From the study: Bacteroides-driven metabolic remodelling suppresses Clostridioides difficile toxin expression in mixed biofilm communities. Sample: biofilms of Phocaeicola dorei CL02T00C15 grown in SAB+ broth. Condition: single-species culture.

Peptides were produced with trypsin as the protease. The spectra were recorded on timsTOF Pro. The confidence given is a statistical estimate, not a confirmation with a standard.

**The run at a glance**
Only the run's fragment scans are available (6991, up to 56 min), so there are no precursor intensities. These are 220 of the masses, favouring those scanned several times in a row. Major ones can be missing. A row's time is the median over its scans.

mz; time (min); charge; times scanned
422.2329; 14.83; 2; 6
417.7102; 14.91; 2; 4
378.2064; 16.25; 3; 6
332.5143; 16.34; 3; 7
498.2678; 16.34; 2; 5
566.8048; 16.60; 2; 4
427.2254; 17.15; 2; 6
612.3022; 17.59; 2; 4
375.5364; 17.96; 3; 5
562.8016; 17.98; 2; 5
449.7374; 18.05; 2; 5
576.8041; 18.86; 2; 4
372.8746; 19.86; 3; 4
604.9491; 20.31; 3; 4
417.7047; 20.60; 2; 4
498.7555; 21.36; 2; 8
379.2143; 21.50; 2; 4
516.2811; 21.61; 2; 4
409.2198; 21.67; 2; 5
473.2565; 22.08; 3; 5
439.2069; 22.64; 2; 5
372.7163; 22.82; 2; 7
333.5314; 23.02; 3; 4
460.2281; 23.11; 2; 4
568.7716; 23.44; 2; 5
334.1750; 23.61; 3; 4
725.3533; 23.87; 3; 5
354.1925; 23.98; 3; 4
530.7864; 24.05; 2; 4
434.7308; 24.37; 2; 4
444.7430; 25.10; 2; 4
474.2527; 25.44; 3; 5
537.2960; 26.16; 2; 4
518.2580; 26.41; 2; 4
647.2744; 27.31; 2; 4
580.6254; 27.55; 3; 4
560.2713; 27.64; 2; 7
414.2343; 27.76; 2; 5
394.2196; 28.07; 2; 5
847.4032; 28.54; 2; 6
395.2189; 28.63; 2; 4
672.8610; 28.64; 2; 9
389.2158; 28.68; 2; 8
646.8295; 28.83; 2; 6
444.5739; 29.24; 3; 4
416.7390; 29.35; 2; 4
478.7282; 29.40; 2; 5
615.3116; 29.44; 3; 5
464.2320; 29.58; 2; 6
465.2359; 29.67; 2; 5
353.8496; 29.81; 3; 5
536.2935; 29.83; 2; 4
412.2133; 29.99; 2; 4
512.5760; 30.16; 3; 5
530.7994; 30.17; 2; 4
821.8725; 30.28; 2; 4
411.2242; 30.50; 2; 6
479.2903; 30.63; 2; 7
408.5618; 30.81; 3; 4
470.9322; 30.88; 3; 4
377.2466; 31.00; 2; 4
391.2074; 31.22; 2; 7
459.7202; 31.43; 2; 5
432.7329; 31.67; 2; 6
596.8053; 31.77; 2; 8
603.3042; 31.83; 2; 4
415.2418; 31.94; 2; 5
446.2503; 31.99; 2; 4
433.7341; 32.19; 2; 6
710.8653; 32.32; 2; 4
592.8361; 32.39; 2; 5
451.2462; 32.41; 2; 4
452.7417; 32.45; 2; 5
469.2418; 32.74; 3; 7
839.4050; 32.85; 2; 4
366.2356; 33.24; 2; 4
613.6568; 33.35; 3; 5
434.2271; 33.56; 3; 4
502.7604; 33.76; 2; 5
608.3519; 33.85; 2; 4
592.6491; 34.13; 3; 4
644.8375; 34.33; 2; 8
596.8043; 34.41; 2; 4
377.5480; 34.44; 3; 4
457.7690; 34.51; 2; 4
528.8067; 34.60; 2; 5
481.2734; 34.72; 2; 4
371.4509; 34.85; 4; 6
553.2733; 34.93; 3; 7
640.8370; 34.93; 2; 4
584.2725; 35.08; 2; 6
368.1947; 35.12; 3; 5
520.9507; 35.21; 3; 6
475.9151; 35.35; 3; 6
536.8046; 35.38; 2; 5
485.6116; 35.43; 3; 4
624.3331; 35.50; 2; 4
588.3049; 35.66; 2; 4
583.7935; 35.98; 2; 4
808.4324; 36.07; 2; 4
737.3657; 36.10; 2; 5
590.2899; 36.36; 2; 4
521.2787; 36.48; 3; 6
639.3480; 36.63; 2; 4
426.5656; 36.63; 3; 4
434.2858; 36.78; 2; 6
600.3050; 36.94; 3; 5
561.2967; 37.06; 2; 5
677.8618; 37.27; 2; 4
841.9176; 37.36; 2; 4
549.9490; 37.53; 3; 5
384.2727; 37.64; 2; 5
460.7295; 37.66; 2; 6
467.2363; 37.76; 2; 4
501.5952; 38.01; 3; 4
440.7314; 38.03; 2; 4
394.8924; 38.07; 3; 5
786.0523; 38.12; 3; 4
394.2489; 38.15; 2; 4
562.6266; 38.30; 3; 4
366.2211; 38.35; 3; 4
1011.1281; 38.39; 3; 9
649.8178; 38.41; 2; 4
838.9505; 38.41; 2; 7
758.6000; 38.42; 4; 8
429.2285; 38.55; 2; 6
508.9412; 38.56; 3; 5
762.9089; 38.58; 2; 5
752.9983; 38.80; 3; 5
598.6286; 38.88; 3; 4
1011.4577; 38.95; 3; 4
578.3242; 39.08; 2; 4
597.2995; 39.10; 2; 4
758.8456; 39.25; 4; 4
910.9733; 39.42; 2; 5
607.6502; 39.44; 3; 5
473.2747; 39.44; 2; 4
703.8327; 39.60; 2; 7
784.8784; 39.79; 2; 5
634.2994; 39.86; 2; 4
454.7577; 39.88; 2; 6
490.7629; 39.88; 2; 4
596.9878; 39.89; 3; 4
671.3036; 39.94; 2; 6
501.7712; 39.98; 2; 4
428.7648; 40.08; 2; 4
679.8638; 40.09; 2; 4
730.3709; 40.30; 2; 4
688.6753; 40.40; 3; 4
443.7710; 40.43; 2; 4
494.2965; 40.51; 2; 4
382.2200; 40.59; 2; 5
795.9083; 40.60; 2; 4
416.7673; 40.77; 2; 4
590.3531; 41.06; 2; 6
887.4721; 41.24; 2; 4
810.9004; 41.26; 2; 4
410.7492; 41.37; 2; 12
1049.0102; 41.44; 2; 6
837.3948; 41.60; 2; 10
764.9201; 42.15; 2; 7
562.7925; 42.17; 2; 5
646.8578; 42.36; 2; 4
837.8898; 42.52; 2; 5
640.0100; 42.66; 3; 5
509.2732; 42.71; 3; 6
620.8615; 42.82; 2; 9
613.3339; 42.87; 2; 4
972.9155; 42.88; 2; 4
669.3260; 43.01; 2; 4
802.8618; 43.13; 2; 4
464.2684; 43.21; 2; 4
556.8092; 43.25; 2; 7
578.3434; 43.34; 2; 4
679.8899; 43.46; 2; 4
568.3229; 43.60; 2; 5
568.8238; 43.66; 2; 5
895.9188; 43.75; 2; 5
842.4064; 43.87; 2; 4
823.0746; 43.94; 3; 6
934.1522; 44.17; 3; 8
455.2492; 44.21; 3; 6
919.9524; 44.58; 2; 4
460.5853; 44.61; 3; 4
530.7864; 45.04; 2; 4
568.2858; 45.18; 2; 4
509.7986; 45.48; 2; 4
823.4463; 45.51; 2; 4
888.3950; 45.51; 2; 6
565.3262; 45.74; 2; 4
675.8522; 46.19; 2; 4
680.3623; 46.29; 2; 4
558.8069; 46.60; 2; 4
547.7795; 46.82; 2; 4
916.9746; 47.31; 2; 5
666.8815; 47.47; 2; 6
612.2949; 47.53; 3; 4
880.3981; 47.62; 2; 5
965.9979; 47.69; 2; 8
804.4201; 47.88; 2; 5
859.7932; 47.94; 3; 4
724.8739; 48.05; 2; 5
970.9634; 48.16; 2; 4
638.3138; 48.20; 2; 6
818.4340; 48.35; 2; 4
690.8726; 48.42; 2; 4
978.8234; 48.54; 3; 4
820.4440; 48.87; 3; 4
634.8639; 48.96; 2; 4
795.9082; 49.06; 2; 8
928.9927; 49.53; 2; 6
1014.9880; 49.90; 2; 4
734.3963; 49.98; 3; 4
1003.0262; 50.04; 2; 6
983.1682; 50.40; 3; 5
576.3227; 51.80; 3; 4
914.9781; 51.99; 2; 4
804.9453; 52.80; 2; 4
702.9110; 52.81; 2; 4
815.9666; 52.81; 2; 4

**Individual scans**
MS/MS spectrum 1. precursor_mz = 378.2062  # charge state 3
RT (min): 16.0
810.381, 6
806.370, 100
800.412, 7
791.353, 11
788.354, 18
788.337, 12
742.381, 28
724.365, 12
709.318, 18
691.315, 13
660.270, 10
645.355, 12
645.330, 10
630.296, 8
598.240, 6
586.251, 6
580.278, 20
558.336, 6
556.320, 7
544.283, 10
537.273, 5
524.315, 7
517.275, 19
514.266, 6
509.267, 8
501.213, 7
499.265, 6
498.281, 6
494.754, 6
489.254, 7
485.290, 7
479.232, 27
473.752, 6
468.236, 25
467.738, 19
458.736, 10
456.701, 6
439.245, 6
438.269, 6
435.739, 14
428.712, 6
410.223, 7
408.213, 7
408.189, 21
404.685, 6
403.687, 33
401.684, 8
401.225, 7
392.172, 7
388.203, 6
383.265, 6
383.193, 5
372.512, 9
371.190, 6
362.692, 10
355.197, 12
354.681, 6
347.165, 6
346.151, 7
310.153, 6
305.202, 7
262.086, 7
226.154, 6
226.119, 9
Assignment: VVKPETAM[+15.9949]NK
Probability correct: 99%
Fragment ions:
| m/z | ion |
|---|---|
| 806.37 | y7+ |
| 403.69 | y7++ |
| 479.23 | y4+ |
| 408.19 | y3+ |
| 580.28 | y5+ |
| 467.74 | y8++ |
| 517.28 | y9++ |
| 788.35 | y7-H2O+ |
| 709.32 | y6+ |
| 435.74 | y8-CH4SO++ |
| 691.32 | y6-H2O+ |
| 355.20 | int(KPE) |
| 660.27 | int(PETAM[+15.9949]N) |
| 458.74 | y8-H2O++ |
| 262.09 | int(M[+15.9949]N) |
| 346.15 | y6-H2O++ |
| 226.15 | int(KP) |

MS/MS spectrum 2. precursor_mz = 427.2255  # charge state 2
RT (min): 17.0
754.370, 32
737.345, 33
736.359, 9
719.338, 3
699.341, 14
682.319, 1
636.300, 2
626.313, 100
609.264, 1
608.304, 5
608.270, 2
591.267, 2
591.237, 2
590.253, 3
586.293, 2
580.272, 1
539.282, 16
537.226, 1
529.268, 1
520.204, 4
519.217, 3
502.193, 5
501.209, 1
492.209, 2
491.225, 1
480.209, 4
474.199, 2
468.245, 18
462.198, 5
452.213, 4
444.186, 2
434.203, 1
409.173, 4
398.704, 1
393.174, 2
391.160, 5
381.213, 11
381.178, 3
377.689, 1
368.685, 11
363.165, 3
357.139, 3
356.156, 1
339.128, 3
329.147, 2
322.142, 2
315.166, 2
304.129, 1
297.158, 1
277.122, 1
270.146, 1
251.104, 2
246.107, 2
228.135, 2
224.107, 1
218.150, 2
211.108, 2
Assignment: VQSASYAK
Probability correct: 99%
Fragment ions:
| m/z | ion |
|---|---|
| 626.31 | y6+ |
| 737.35 | y7-NH3+ |
| 754.37 | y7+ |
| 468.25 | y4+ |
| 539.28 | y5+ |
| 368.69 | y7-H2O++ |
| 381.21 | y3+ |
| 736.36 | y7-H2O+ |
| 608.30 | y6-H2O+ |
| 409.17 | int(SASY) |
| 393.17 | int(ASYA) |
| 228.14 | b2+ |
| 322.14 | int(ASY) |
| 246.11 | int(SAS) |
| 218.15 | y2+ |
| 636.30 | b6+ |
| 315.17 | b3+ |
| 211.11 | b2-NH3+ |
| 251.10 | int(SY) |
| 377.69 | y7++ |
| 297.16 | b3-H2O+ |
| 304.13 | int(ASY-H2O) |
| 270.15 | y5++ |

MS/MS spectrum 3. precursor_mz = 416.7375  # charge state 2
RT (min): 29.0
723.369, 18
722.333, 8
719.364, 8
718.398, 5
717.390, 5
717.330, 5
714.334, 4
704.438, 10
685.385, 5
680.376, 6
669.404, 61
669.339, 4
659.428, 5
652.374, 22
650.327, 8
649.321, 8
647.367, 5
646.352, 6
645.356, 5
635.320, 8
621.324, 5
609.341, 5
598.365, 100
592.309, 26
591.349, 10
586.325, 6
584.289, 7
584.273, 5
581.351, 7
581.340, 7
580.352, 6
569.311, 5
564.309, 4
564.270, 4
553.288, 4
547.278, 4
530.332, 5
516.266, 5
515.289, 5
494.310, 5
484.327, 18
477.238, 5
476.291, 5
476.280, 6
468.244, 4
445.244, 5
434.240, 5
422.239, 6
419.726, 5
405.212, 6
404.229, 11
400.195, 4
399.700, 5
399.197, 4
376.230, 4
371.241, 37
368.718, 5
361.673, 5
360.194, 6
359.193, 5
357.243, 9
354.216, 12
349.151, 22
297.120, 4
Assignment: YANIPVR
Probability correct: 99%
Fragment ions:
| m/z | ion |
|---|---|
| 598.37 | y5+ |
| 669.40 | y6+ |
| 371.24 | y3+ |
| 349.15 | b3+ |
| 652.37 | y6-NH3+ |
| 484.33 | y4+ |
| 354.22 | y3-NH3+ |
| 581.34 | y5-NH3+ |

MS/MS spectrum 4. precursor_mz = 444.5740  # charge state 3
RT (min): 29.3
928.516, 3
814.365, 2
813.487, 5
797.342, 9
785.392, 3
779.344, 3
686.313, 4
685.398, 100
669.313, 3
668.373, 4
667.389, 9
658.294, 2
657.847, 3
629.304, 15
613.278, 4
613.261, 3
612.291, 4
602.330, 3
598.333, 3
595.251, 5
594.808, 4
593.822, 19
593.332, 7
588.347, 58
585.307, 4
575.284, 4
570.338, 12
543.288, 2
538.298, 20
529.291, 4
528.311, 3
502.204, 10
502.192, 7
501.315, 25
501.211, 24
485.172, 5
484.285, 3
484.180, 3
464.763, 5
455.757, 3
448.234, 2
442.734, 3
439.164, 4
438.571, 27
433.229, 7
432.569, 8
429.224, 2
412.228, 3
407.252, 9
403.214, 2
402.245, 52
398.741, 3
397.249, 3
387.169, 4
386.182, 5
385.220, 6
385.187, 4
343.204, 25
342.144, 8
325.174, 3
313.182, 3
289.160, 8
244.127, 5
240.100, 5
Assignment: QQFDKPSVLNR
Probability correct: 99%
Fragment ions:
| m/z | ion |
|---|---|
| 685.40 | y6+ |
| 588.35 | y5+ |
| 402.25 | y3+ |
| 438.57 | precursor-H2O+++ |
| 501.32 | y4+ |
| 343.20 | y6++ |
| 501.21 | b4-H2O+ |
| 538.30 | y9++ |
| 593.82 | y10-NH3++ |
| 629.30 | b5-H2O+ |
| 570.34 | y5-H2O+ |
| 407.25 | y7++ |
| 667.39 | y6-H2O+ |
| 289.16 | y2+ |
| 502.19 | b4-NH3+ |
| 593.33 | y10-H2O++ |
| 385.22 | y3-NH3+ |
| 244.13 | int(DK) |
| 464.76 | y8++ |
| 386.18 | b3-H2O+ |
| 813.49 | y7+ |
| 240.10 | b2-NH3+ |
| 529.29 | y9-H2O++ |
| 668.37 | y6-NH3+ |
| 387.17 | b3-NH3+ |
| 398.74 | y7-NH3++ |
| 928.52 | y8+ |
| 484.29 | y4-NH3+ |
| 602.33 | y10++ |
| 455.76 | y8-H2O++ |
| 814.37 | b7-NH3+ |

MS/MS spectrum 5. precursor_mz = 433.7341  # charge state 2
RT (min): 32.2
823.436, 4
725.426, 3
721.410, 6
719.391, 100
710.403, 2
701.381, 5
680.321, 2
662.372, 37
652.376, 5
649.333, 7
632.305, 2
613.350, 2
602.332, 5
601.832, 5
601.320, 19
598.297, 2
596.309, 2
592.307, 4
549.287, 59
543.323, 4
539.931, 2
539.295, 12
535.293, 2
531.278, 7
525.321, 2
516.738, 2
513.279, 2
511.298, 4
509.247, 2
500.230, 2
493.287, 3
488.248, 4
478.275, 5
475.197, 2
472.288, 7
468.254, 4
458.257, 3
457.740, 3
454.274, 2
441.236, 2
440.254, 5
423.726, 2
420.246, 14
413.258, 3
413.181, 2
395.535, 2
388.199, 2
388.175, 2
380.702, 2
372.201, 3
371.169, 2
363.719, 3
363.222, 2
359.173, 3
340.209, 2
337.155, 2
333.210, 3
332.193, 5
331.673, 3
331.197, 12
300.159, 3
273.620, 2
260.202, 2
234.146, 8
Assignment: FGIESVSK
Probability correct: 99%
Fragment ions:
| m/z | ion |
|---|---|
| 719.39 | y7+ |
| 549.29 | y5+ |
| 662.37 | y6+ |
| 420.25 | y4+ |
| 234.15 | y2+ |
| 531.28 | y5-H2O+ |
| 701.38 | y7-H2O+ |
| 333.21 | y3+ |

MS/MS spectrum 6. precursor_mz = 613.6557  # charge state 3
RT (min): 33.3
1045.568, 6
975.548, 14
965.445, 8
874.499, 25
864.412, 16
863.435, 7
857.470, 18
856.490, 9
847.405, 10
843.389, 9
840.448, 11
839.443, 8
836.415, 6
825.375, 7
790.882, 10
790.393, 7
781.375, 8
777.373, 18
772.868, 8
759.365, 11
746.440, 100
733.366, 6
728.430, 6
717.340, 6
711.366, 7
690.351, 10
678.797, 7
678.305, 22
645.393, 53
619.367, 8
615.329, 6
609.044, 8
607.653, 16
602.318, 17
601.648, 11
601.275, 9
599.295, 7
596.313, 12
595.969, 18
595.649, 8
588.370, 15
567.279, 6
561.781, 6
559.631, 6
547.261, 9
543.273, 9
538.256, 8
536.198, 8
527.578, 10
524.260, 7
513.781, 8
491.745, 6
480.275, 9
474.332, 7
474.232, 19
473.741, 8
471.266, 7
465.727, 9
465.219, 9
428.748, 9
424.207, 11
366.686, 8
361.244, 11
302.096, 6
Assignment: LKDGEFSSTQTGNITIK
Probability correct: 99%
Fragment ions:
| m/z | ion |
|---|---|
| 746.44 | y7+ |
| 645.39 | y6+ |
| 874.50 | y8+ |
| 474.23 | b9-H2O++ |
| 857.47 | y8-NH3+ |
| 777.37 | b7+ |
| 864.41 | b8+ |
| 607.65 | precursor-H2O+++ |
| 588.37 | y5+ |
| 975.55 | y9+ |
| 361.24 | y3+ |
| 759.37 | b7-H2O+ |
| 690.35 | b6+ |
| 790.88 | y15-NH3++ |
| 547.26 | b10++ |
| 428.75 | y8-H2O++ |
| 856.49 | y8-H2O+ |
| 543.27 | b5+ |
| 538.26 | b10-H2O++ |
| 781.38 | b15-H2O++ |
| 863.44 | y16++ |
| 474.33 | y4+ |
| 302.10 | int(DGE) |
| 733.37 | y14-NH3++ |
| 728.43 | y7-H2O+ |
| 836.42 | a8+ |

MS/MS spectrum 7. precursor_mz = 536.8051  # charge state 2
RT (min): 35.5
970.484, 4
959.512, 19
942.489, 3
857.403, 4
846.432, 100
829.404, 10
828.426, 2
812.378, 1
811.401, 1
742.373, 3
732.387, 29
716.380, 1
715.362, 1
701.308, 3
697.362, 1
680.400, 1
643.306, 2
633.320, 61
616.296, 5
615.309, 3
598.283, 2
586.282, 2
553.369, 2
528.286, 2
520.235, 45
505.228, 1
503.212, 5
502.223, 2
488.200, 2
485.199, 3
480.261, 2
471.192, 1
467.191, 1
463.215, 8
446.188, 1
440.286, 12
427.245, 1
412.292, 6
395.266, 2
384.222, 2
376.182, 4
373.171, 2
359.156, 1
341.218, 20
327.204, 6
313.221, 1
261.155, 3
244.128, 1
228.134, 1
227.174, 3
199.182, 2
Assignment: IINVLGSDNK
Probability correct: 99%
Fragment ions:
| m/z | ion |
|---|---|
| 846.43 | y8+ |
| 633.32 | y6+ |
| 520.24 | y5+ |
| 732.39 | y7+ |
| 341.22 | b3+ |
| 959.51 | y9+ |
| 440.29 | b4+ |
| 829.40 | y8-NH3+ |
| 463.22 | y4+ |
| 327.20 | int(INV) |
| 412.29 | a4+ |
| 503.21 | y5-NH3+ |
| 616.30 | y6-NH3+ |
| 376.18 | y3+ |
| 227.17 | b2+ |
| 942.49 | y9-NH3+ |
| 261.16 | y2+ |
| 615.31 | y6-H2O+ |
| 373.17 | int(LGSD) |
| 828.43 | y8-H2O+ |
| 502.22 | y5-H2O+ |
| 553.37 | b5+ |
| 528.29 | precursor-NH3++ |
| 384.22 | int(NVLG) |
| 199.18 | a2+ |
| 480.26 | y9++ |
| 244.13 | y2-NH3+ |
| 446.19 | y4-NH3+ |
| 680.40 | b7-NH3+ |
| 359.16 | y3-NH3+ |
| 715.36 | y7-NH3+ |
| 313.22 | a3+ |
| 228.13 | int(IN) |

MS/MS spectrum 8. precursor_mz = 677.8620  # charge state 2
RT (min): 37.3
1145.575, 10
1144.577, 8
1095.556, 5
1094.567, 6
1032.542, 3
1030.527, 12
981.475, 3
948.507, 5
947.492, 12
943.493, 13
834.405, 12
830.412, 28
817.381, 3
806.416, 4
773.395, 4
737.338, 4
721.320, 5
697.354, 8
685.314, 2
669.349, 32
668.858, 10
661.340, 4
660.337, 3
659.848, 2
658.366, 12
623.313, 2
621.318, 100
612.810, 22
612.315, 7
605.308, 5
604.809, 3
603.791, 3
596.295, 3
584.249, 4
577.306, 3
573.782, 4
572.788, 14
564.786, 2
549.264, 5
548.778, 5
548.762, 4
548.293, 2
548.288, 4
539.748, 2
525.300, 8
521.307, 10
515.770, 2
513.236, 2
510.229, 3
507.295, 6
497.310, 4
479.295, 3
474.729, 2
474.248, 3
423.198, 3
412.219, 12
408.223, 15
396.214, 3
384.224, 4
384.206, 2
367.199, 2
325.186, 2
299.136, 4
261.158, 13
Assignment: LPNSLGDHIFNK
Probability correct: 99%
Fragment ions:
| m/z | ion |
|---|---|
| 621.32 | y11++ |
| 669.35 | precursor-NH3++ |
| 830.41 | y7+ |
| 612.81 | y11-NH3++ |
| 408.22 | y3+ |
| 572.79 | y10++ |
| 261.16 | y2+ |
| 943.49 | y8+ |
| 412.22 | b4+ |
| 658.37 | y5+ |
| 1030.53 | y9+ |
| 947.49 | b9+ |
| 834.41 | b8+ |
| 1145.58 | y10+ M+1 |
| 521.31 | y4+ |
| 668.86 | precursor-H2O++ |
| 525.30 | b5+ |
| 1144.58 | y10+ |
| 697.35 | b7+ |
| 612.32 | y11-H2O++ |
| 507.30 | b5-H2O+ |
| 1094.57 | b10+ |
| 773.40 | y6+ |
| 806.42 | a8+ |
| 497.31 | a5+ |
| 299.14 | int(PNS) |
| 384.22 | a4+ |
| 596.30 | b11-NH3++ |
| 604.81 | b11++ |
| 423.20 | int(LGDH) |
| 817.38 | b8-NH3+ |
| 474.25 | b9++ |
| 515.77 | y9++ |
| 325.19 | b3+ |

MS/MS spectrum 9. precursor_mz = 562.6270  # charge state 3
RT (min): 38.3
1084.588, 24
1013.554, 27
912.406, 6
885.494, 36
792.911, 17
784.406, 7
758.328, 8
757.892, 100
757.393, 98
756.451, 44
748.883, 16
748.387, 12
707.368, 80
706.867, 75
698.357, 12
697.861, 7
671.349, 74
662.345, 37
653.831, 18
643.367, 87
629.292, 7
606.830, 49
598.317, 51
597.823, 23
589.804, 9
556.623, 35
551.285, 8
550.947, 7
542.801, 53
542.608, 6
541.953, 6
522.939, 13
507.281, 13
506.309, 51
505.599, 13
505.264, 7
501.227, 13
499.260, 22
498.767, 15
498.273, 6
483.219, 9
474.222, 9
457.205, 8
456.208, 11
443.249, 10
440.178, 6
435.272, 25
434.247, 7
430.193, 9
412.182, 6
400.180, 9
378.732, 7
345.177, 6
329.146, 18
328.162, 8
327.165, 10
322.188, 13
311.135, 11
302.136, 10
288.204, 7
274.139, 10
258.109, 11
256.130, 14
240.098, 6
Assignment: TATAEQAQEIHAFIR
Probability correct: 99%
Fragment ions:
| m/z | ion |
|---|---|
| 757.89 | y13++ M+1 |
| 757.39 | y13++ |
| 643.37 | y5+ |
| 707.37 | y12++ M+1 |
| 706.87 | y12++ |
| 671.35 | y11++ |
| 542.80 | y9++ |
| 506.31 | y4+ |
| 598.32 | y10-NH3++ |
| 606.83 | y10++ |
| 756.45 | y6+ |
| 662.35 | y11-H2O++ |
| 885.49 | y7+ |
| 556.62 | precursor-H2O+++ |
| 1013.55 | y8+ |
| 435.27 | y3+ |
| 1084.59 | y9+ |
| 597.82 | y10-H2O++ |
| 329.15 | int(AEQ) |
| 792.91 | y14++ |
| 748.88 | y13-NH3++ |
| 498.77 | y8-NH3++ |
| 256.13 | b3-H2O+ |
| 507.28 | y8++ |
| 322.19 | y5++ |
| 698.36 | y12-NH3++ |
| 748.39 | y13-H2O++ |
| 311.14 | int(AEQ-H2O) |
| 258.11 | int(EQ) |
| 456.21 | b5-H2O+ |
| 327.17 | b4-H2O+ |
| 274.14 | b3+ |
| 302.14 | int(TAE) |
| 443.25 | y7++ |
| 474.22 | b5+ |
| 430.19 | int(TAEQ) |
| 328.16 | int(QAQ) |
| 457.21 | int(EQAQ) |
| 378.73 | y6++ |
| 434.25 | y7-H2O++ |
| 288.20 | y2+ |
| 505.26 | y13+++ |
| 697.86 | y12-H2O++ |
| 498.27 | y8-H2O++ |
| 240.10 | int(EQ-H2O) |
| 345.18 | b4+ |
| 912.41 | b9-H2O+ |

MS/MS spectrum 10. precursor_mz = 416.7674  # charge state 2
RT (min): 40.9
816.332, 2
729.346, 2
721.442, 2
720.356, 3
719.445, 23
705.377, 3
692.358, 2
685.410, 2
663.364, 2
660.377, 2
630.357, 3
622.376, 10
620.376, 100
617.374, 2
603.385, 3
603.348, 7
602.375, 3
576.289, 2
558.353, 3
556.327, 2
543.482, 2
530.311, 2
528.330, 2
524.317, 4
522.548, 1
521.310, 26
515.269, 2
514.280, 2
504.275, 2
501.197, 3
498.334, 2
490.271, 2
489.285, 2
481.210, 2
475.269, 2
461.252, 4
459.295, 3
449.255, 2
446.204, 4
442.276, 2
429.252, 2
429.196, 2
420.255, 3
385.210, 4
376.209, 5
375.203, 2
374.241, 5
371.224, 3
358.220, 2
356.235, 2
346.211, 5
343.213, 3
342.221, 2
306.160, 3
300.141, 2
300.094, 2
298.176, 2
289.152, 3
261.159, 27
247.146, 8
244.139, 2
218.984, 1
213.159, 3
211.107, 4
Assignment: LVVFLNK
Probability correct: 99%
Fragment ions:
| m/z | ion |
|---|---|
| 620.38 | y5+ |
| 261.16 | y2+ |
| 521.31 | y4+ |
| 719.45 | y6+ |
| 247.15 | int(VF) |
| 603.35 | y5-NH3+ |
| 346.21 | int(VVF) |
| 374.24 | y3+ |
| 459.30 | b4+ |
| 213.16 | b2+ |
| 504.28 | y4-NH3+ |
| 375.20 | int(FLN) |

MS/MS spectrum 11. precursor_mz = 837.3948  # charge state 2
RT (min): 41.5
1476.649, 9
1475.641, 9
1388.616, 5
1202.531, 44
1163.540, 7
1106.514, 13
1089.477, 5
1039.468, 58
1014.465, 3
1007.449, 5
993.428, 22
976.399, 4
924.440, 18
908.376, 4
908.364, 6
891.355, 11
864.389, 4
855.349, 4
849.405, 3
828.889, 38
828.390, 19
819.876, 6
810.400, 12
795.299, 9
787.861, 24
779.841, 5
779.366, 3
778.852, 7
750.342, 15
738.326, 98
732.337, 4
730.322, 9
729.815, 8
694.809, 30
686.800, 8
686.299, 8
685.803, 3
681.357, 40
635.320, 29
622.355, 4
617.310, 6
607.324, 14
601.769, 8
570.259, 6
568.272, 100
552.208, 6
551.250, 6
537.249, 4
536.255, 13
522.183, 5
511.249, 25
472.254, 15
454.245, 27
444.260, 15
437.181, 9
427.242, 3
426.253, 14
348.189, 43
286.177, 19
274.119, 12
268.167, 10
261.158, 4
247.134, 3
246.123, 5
Assignment: VVSWYDNEIGYSNK
Probability correct: 99%
Fragment ions:
| m/z | ion |
|---|---|
| 568.27 | y5+ |
| 738.33 | y12++ |
| 1039.47 | y9+ |
| 1202.53 | y10+ |
| 348.19 | y3+ |
| 681.36 | y6+ |
| 828.89 | precursor-NH3++ |
| 694.81 | y11++ |
| 635.32 | b5+ |
| 454.25 | b4-H2O+ |
| 511.25 | y4+ |
| 787.86 | y13++ |
| 993.43 | b8+ |
| 828.39 | precursor-H2O++ |
| 286.18 | b3+ |
| 924.44 | y8+ |
| 472.25 | b4+ |
| 444.26 | a4+ |
| 750.34 | b6+ |
| 607.32 | a5+ |
| 1106.51 | b9+ |
| 274.12 | int(SW) |
| 810.40 | y7+ |
| 268.17 | b3-H2O+ |
| 437.18 | int(SWY) |
| 1476.65 | y12+ M+1 |
| 730.32 | y12-NH3++ M+1 |
| 1475.64 | y12+ |
| 686.80 | y11-NH3++ M+1 |
| 729.82 | y12-NH3++ |
| 686.30 | y11-NH3++ |
| 601.77 | y10++ |
| 778.85 | y13-H2O++ |
| 1163.54 | b10+ |
| 551.25 | y5-NH3+ |
| 617.31 | b5-H2O+ |
| 552.21 | int(SWYD) |
| 246.12 | int(SW-CO) |
| 522.18 | int(YDNE) |
| 1089.48 | b9-NH3+ |
| 1388.62 | y11+ |
| 976.40 | b8-NH3+ |
| 864.39 | b7+ |
| 732.34 | b6-H2O+ |
| 261.16 | y2+ |
| 685.80 | y11-H2O++ |

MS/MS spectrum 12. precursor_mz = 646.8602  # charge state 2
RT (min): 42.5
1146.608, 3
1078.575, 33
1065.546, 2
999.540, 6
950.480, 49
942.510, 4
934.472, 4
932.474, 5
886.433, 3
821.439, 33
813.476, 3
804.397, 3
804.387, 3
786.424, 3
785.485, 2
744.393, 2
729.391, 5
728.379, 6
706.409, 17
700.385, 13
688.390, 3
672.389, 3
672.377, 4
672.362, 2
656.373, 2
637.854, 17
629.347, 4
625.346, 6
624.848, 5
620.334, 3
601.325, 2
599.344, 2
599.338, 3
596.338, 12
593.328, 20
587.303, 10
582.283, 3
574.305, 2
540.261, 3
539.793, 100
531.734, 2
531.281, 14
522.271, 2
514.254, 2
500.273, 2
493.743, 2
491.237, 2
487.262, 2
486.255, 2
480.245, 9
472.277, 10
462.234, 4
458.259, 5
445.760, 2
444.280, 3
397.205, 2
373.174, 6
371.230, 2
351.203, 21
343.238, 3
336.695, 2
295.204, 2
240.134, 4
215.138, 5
Assignment: TLKEDILEGFK
Probability correct: 99%
Fragment ions:
| m/z | ion |
|---|---|
| 539.79 | y9++ |
| 950.48 | y8+ |
| 821.44 | y7+ |
| 1078.58 | y9+ |
| 351.20 | y3+ |
| 593.33 | y5+ |
| 637.85 | precursor-H2O++ |
| 706.41 | y6+ |
| 531.28 | y9-NH3++ |
| 700.39 | b6+ |
| 596.34 | y10++ |
| 472.28 | b4+ |
| 587.30 | b5+ |
| 480.25 | y4+ |
| 999.54 | b9+ |
| 373.17 | int(KED) |
| 932.47 | y8-H2O+ |
| 215.14 | b2+ |
| 942.51 | b8+ |
| 462.23 | y4-H2O+ |
| 688.39 | y6-H2O+ |
| 444.28 | a4+ |
| 343.24 | b3+ |
| 813.48 | b7+ |
| 1146.61 | b10+ |
| 672.39 | a6+ |
| 486.26 | int(LKED) |
| 500.27 | b9++ |
| 371.23 | int(LKE) |

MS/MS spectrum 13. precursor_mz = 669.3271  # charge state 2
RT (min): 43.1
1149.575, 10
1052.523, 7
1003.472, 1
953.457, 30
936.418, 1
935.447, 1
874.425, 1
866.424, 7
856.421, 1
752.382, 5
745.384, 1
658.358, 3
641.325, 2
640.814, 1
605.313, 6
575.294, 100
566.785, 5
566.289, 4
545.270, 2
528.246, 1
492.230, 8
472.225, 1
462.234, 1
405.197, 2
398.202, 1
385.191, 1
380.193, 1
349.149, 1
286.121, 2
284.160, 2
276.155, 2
Assignment: GMPVSNFLSEEK
Probability correct: 99%
Fragment ions:
| m/z | ion |
|---|---|
| 575.29 | y10++ |
| 953.46 | y8+ |
| 1149.58 | y10+ |
| 492.23 | y4+ |
| 866.42 | y7+ |
| 1052.52 | y9+ |
| 605.31 | y5+ |
| 566.79 | y10-NH3++ |
| 752.38 | y6+ |
| 566.29 | y10-H2O++ |
| 658.36 | int(PVSNFL) |
| 276.16 | y2+ |
| 284.16 | int(PVS) |
| 286.12 | b3+ |
| 545.27 | int(PVSNF) |
| 405.20 | y3+ |
| 935.45 | y8-H2O+ |
| 640.81 | y11++ |
| 462.23 | int(SNFL) |
| 472.23 | b5+ |
| 398.20 | int(PVSN) |
| 349.15 | int(SNF) |
| 385.19 | b4+ |

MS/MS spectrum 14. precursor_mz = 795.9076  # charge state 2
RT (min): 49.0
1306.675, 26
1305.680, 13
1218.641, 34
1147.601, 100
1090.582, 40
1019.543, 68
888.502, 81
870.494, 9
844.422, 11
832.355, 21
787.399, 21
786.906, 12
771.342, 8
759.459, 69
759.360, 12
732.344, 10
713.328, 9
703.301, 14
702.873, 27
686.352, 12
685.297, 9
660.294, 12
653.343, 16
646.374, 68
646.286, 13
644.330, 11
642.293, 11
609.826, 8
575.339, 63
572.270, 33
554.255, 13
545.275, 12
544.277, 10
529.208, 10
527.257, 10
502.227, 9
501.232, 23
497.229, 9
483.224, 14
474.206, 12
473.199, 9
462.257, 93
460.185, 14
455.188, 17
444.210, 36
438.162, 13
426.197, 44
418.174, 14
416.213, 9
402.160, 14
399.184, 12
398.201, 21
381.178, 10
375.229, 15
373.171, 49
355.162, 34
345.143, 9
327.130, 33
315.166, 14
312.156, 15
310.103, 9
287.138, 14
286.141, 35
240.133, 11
Assignment: GEVSAGAMELALSEVK
Probability correct: 99%
Fragment ions:
| m/z | ion |
|---|---|
| 1147.60 | y11+ |
| 462.26 | y4+ |
| 888.50 | y8+ |
| 759.46 | y7+ |
| 1019.54 | y9+ |
| 646.37 | y6+ |
| 575.34 | y5+ |
| 373.17 | b4+ |
| 426.20 | b5-H2O+ |
| 1090.58 | y10+ |
| 444.21 | b5+ |
| 286.14 | b3+ |
| 1218.64 | y12+ |
| 355.16 | b4-H2O+ |
| 572.27 | b7+ |
| 702.87 | y14++ |
| 501.23 | b6+ |
| 787.40 | precursor-NH3++ |
| 832.36 | b9+ |
| 653.34 | y13++ |
| 375.23 | y3+ |
| 315.17 | int(VSAG) |
| 703.30 | b8+ |
| 483.22 | b6-H2O+ |
| 554.26 | b7-H2O+ |
| 1305.68 | y13+ |
| 786.91 | precursor-H2O++ |
| 644.33 | y13-H2O++ |
| 544.28 | a7+ |
| 685.30 | b8-H2O+ |
| 416.21 | a5+ |
| 870.49 | y8-H2O+ |
| 609.83 | y12++ |

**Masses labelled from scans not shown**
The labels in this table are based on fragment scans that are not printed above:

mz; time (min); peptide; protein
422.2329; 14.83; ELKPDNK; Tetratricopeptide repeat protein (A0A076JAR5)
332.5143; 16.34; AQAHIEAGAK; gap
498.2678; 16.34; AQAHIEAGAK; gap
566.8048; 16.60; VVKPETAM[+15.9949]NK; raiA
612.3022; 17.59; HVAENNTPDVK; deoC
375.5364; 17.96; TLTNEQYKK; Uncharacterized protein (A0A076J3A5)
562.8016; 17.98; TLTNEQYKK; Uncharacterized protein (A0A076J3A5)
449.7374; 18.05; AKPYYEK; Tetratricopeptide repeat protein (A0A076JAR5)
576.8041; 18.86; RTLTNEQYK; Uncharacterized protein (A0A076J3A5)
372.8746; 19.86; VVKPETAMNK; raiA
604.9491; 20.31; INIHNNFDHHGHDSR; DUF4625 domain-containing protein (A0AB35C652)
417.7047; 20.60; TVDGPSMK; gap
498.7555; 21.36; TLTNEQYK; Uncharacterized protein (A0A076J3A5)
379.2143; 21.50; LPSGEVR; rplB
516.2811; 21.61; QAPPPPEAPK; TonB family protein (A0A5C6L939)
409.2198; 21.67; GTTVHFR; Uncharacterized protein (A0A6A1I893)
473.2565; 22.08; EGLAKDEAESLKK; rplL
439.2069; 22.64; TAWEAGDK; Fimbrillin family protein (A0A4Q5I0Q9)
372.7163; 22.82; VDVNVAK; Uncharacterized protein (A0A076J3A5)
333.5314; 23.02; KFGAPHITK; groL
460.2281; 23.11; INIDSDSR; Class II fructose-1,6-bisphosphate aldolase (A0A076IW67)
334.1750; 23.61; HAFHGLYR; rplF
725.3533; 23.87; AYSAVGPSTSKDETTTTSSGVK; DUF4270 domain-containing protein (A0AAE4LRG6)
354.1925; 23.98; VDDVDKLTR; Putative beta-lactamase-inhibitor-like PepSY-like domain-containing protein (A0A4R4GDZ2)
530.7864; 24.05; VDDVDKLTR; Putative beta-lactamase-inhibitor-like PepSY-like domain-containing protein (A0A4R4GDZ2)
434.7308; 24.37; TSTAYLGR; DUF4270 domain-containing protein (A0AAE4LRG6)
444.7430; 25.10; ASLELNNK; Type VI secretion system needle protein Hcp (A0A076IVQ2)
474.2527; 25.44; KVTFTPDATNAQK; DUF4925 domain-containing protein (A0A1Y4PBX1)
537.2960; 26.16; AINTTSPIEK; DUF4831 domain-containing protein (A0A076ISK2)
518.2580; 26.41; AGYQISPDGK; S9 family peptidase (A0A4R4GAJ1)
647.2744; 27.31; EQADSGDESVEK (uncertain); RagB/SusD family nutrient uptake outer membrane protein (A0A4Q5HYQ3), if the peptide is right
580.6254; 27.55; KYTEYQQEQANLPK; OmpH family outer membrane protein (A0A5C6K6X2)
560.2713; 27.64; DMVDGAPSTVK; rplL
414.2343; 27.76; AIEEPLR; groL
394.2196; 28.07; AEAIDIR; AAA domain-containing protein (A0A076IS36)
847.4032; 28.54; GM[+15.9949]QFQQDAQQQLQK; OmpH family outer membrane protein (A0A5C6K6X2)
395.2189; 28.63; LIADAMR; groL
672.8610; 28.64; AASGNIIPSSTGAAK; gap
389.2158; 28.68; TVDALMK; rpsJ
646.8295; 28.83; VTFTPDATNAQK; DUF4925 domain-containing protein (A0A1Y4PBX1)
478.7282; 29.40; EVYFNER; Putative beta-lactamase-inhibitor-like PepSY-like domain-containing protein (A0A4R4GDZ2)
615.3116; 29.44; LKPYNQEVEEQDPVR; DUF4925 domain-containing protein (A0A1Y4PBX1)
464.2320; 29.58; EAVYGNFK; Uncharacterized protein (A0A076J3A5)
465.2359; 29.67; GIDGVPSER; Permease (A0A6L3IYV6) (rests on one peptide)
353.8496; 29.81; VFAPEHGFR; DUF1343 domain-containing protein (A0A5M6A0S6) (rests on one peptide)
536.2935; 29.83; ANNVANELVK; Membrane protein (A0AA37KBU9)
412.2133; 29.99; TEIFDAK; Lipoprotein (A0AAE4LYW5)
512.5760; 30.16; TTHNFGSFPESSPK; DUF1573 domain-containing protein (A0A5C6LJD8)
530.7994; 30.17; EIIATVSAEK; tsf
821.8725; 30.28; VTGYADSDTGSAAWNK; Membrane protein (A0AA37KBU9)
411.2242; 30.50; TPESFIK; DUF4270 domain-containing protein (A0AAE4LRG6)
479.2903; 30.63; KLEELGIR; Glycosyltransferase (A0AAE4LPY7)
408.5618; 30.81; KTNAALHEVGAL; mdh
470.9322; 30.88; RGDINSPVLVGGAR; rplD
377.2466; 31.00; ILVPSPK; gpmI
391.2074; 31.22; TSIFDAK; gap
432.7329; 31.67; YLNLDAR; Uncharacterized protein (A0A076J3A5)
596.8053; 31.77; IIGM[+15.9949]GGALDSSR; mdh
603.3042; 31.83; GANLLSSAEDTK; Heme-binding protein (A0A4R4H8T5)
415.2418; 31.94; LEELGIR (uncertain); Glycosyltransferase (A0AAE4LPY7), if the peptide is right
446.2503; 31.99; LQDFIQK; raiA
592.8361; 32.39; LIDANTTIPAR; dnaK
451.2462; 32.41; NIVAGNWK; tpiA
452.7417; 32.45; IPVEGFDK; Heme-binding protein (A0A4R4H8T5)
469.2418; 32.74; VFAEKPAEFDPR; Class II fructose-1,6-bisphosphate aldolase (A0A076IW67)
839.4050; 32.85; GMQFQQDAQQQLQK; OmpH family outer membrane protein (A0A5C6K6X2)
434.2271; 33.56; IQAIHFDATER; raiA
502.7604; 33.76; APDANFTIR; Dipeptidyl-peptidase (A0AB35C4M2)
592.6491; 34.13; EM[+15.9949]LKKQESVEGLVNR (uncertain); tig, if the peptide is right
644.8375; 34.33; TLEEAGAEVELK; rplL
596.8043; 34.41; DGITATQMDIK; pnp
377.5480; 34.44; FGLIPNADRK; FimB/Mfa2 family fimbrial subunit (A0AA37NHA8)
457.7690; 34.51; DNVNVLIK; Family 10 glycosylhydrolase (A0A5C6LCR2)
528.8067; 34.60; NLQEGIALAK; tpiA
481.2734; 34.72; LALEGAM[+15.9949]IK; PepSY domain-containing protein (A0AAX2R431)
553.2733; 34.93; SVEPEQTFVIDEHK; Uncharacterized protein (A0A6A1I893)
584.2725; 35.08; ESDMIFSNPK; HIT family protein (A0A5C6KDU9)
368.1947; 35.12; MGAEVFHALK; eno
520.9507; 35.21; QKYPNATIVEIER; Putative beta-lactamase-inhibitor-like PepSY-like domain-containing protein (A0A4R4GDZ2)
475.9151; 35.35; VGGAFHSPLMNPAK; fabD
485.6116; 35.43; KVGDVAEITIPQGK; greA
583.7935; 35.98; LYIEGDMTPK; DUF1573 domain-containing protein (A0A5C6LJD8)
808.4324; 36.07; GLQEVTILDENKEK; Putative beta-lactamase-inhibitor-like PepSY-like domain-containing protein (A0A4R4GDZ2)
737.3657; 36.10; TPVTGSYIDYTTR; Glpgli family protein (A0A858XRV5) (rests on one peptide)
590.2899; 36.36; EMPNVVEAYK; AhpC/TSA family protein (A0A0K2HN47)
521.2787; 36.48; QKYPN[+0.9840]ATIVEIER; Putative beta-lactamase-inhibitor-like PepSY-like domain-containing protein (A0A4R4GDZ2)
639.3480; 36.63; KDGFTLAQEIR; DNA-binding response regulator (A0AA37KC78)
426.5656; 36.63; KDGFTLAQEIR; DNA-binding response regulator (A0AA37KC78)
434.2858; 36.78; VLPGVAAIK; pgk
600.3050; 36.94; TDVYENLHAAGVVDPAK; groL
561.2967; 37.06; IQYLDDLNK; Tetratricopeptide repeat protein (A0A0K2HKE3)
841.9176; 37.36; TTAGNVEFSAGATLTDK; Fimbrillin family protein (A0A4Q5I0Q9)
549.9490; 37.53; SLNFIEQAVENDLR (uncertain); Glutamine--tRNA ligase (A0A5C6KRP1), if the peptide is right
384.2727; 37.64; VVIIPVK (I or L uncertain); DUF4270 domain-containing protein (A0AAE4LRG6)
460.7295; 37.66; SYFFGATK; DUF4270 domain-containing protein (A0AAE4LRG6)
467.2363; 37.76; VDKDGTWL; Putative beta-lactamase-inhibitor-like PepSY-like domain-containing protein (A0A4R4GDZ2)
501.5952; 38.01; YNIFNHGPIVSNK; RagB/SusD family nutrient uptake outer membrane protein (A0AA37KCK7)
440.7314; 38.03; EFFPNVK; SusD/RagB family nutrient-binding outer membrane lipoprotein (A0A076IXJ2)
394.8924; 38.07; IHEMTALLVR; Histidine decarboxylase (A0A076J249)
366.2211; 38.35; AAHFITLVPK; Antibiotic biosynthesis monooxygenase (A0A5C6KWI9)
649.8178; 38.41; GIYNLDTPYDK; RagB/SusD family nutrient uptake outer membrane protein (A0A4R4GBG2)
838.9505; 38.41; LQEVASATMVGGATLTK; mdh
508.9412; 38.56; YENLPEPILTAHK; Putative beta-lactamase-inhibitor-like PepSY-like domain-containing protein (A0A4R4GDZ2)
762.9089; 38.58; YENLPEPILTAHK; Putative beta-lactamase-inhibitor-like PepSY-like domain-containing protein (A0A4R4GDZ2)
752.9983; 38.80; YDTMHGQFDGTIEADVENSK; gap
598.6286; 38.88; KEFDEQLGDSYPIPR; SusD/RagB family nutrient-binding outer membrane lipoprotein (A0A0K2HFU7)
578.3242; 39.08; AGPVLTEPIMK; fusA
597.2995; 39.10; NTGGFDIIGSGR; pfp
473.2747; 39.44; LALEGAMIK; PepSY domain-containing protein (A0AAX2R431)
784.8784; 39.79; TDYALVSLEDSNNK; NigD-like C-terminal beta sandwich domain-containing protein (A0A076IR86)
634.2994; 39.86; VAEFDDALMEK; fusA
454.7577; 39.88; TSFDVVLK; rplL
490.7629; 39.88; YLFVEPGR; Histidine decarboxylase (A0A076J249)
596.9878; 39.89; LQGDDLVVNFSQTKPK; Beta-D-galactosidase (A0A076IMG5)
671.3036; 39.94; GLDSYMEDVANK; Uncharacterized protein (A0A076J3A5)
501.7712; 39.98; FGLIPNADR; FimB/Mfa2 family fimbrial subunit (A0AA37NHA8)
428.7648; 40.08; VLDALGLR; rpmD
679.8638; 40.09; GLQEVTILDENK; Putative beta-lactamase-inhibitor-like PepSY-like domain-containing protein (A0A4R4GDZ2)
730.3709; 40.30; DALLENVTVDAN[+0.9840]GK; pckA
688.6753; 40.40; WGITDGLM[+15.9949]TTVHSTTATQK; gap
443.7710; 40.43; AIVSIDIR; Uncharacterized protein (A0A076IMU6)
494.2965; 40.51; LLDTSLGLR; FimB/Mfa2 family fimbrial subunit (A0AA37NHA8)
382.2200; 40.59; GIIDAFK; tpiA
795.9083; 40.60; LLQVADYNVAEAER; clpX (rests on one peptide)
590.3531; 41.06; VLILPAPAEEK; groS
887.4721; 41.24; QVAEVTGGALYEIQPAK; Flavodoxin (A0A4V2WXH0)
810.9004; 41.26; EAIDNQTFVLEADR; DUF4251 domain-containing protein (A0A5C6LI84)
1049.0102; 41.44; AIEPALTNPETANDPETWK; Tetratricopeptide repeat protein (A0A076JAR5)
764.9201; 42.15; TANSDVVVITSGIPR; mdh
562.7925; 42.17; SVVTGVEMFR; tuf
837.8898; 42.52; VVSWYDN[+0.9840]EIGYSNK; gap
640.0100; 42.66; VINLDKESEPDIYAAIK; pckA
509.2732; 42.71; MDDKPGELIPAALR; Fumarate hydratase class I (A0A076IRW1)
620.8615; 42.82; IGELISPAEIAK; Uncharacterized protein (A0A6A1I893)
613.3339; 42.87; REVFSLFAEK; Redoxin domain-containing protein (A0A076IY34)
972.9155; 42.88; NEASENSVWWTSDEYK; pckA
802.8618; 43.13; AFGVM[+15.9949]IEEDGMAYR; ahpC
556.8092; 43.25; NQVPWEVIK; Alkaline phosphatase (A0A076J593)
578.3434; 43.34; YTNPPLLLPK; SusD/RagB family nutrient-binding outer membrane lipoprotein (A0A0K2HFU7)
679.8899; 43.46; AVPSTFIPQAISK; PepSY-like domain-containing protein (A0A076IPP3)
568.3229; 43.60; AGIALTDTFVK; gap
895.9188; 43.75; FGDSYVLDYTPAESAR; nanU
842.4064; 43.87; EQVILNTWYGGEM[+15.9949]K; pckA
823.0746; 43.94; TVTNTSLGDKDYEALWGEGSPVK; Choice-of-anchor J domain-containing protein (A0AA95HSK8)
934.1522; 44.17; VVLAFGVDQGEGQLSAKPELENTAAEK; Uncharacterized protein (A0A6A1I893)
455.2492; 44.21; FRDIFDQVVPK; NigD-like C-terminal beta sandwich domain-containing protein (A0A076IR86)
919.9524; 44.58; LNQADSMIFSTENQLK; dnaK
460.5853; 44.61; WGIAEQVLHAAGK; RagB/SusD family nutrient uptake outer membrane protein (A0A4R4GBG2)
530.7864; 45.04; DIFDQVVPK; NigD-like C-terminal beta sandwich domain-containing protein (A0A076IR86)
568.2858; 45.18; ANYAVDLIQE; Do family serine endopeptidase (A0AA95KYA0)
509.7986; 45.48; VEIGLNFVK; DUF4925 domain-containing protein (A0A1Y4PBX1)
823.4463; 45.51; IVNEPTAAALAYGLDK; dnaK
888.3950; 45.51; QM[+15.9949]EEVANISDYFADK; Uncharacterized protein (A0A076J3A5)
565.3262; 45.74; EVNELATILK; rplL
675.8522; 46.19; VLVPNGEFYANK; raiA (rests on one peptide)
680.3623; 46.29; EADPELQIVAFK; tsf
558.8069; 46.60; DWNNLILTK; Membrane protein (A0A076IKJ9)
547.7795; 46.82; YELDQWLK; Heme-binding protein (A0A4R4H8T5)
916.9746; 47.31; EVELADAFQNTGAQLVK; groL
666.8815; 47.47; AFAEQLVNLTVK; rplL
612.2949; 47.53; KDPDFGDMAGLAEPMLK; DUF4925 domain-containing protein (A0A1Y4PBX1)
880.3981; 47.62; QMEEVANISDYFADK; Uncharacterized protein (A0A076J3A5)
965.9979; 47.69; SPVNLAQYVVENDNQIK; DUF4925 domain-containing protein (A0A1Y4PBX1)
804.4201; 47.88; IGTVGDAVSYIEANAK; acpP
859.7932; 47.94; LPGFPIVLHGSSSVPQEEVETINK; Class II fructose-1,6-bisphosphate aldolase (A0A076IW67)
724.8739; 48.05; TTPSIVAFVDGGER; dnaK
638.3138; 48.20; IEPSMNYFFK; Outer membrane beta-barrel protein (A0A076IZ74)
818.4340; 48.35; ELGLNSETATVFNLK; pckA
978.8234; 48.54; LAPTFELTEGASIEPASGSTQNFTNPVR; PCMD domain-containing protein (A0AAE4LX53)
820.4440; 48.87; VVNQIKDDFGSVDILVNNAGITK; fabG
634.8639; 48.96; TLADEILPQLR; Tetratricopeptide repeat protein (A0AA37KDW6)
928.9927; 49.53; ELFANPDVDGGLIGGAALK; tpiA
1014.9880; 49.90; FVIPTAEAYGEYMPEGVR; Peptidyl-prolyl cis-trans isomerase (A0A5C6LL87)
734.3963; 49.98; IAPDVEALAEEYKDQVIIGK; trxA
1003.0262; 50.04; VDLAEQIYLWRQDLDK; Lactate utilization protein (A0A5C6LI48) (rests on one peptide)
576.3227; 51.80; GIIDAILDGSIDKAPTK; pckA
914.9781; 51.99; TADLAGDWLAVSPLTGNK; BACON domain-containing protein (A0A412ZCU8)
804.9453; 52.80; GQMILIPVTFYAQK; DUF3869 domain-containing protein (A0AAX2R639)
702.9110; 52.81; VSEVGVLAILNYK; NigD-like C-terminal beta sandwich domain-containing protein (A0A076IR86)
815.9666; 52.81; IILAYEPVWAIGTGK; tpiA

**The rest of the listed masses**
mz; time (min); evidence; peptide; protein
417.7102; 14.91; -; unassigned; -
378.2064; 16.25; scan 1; VVKPETAM[+15.9949]NK; raiA
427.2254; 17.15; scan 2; VQSASYAK; Uncharacterized protein (A0A076J3A5)
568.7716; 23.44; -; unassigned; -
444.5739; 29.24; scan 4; QQFDKPSVLNR; rpsU
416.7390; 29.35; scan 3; YANIPVR; Aspartokinase (A0AAE4LX74)
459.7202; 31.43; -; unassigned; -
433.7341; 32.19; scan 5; FGIESVSK; glsA
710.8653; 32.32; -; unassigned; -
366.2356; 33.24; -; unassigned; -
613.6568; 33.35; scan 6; LKDGEFSSTQTGNITIK; DUF1566 domain-containing protein (A0AA95HPQ4)
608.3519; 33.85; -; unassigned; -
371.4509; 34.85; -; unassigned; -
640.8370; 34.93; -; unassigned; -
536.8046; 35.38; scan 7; IINVLGSDNK; Class II fructose-1,6-bisphosphate aldolase (A0A076IW67)
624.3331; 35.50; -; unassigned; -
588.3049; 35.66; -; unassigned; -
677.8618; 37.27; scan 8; LPNSLGDHIFNK; DUF4270 domain-containing protein (A0AAE4LRG6)
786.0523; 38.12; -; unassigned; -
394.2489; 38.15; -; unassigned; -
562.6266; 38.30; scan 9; TATAEQAQEIHAFIR; tpiA
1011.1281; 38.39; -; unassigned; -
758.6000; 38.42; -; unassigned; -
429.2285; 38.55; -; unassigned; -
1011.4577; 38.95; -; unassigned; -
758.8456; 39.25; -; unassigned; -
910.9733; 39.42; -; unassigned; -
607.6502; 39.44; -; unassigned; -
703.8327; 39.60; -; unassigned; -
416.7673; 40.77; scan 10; LVVFLNK; tuf
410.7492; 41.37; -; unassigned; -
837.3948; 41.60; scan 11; VVSWYDNEIGYSNK; gap
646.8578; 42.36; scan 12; TLKEDILEGFK; DNA-binding response regulator (A0AA37KC78)
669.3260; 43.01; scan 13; GMPVSNFLSEEK; mdh
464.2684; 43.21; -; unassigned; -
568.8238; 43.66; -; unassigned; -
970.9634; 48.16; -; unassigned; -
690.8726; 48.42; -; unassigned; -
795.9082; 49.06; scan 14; GEVSAGAMELALSEVK; DUF4925 domain-containing protein (A0A1Y4PBX1)
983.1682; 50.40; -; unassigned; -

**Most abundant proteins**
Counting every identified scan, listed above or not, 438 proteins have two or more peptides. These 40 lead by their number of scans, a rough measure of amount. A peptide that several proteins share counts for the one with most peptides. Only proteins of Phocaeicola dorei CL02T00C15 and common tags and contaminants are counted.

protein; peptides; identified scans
Glyceraldehyde-3-phosphate dehydrogenase (gap, A0A076J4V9); 14; 130
Uncharacterized protein (CE91St7_28620, A0A076J3A5); 13; 107
DUF4925 domain-containing protein (E1I98_18895, A0A1Y4PBX1); 16; 80
Phosphoenolpyruvate carboxykinase (ATP) (pckA, A0A5C6KYV7); 25; 79
Putative beta-lactamase-inhibitor-like PepSY-like domain-containing protein (E1I98_17580, A0A4R4GDZ2); 15; 79
DUF4270 domain-containing protein (RVH45_03675, A0AAE4LRG6); 24; 78
Chaperonin GroEL (groL, A0A076J079); 26; 76
Tetratricopeptide repeat protein (CE91St7_37060, A0A076JAR5); 24; 74
Chaperone protein DnaK (dnaK, A0A076IPJ1); 23; 71
Heme-binding protein (E1I98_05670, A0A4R4H8T5); 18; 71
Malate dehydrogenase (mdh, A0A076IW52); 11; 62
Large ribosomal subunit protein bL12 (rplL, A0A076IUH2); 9; 57
NigD-like C-terminal beta sandwich domain-containing protein (CE91St7_28160, A0A076IR86); 15; 53
SusD/RagB family nutrient-binding outer membrane lipoprotein (CE91St7_06630, A0A0K2HFU7); 24; 46
Class II fructose-1,6-bisphosphate aldolase (CE91St7_19430, A0A076IW67); 13; 46
RagB/SusD family nutrient uptake outer membrane protein (E1I98_22265, A0A4R4GBG2); 21; 45
Phosphoglycerate kinase (pgk, A0A076J553); 16; 45
Polyribonucleotide nucleotidyltransferase (pnp, A0AA37KL73); 25; 44
Pyrophosphate--fructose 6-phosphate 1-phosphotransferase (pfp, A0AB35C4Z3); 16; 43
OmpH family outer membrane protein (FSA04_16420, A0A5C6K6X2); 14; 43
Phosphoribosylaminoimidazole-succinocarboxamide synthase (purC, A0A5C6LIW6); 20; 41
Uncharacterized protein (F2Y51_23845, A0A6A1I893); 7; 41
Fumarate hydratase class I (CE91St7_21190, A0A076IRW1); 20; 39
Tetratricopeptide repeat protein (DWW04_04920, A0A0K2HKE3); 14; 39
Triosephosphate isomerase (tpiA, A0A5M5ZUY7); 10; 38
DNA-binding response regulator (CE91St7_00160, A0AA37KC78); 11; 37
Do family serine endopeptidase (QNN11_11035, A0AA95KYA0); 21; 36
Membrane protein (CE91St7_30020, A0A076IKJ9); 17; 36
Tetratricopeptide repeat protein (CE91St7_09010, A0AA37KDW6); 19; 35
AAA domain-containing protein (CE91St7_36950, A0A076IS36); 17; 35
DUF4374 domain-containing protein (QNN11_04195, A0AA95HMH8); 14; 35
PCMD domain-containing protein (RVH45_19965, A0AAE4LX53); 12; 34
Trigger factor (tig, A0A5C6KD54); 19; 33
Phosphate acetyltransferase (pta, A0AAP2H308); 13; 31
Alkyl hydroperoxide reductase C (ahpC, A0A076IYD0); 12; 31
RNA polymerase subunit sigma-54 (raiA, A0A076IZ70); 4; 31
Elongation factor Tu (tuf, A0A076J1Z5); 16; 30
Alkaline phosphatase (CE91St7_17640, A0A076J593); 14; 30
Glucose-6-phosphate isomerase (pgi, A0AA37KKW3); 14; 30
Elongation factor Ts (tsf, A0A5C6K7X8); 12; 30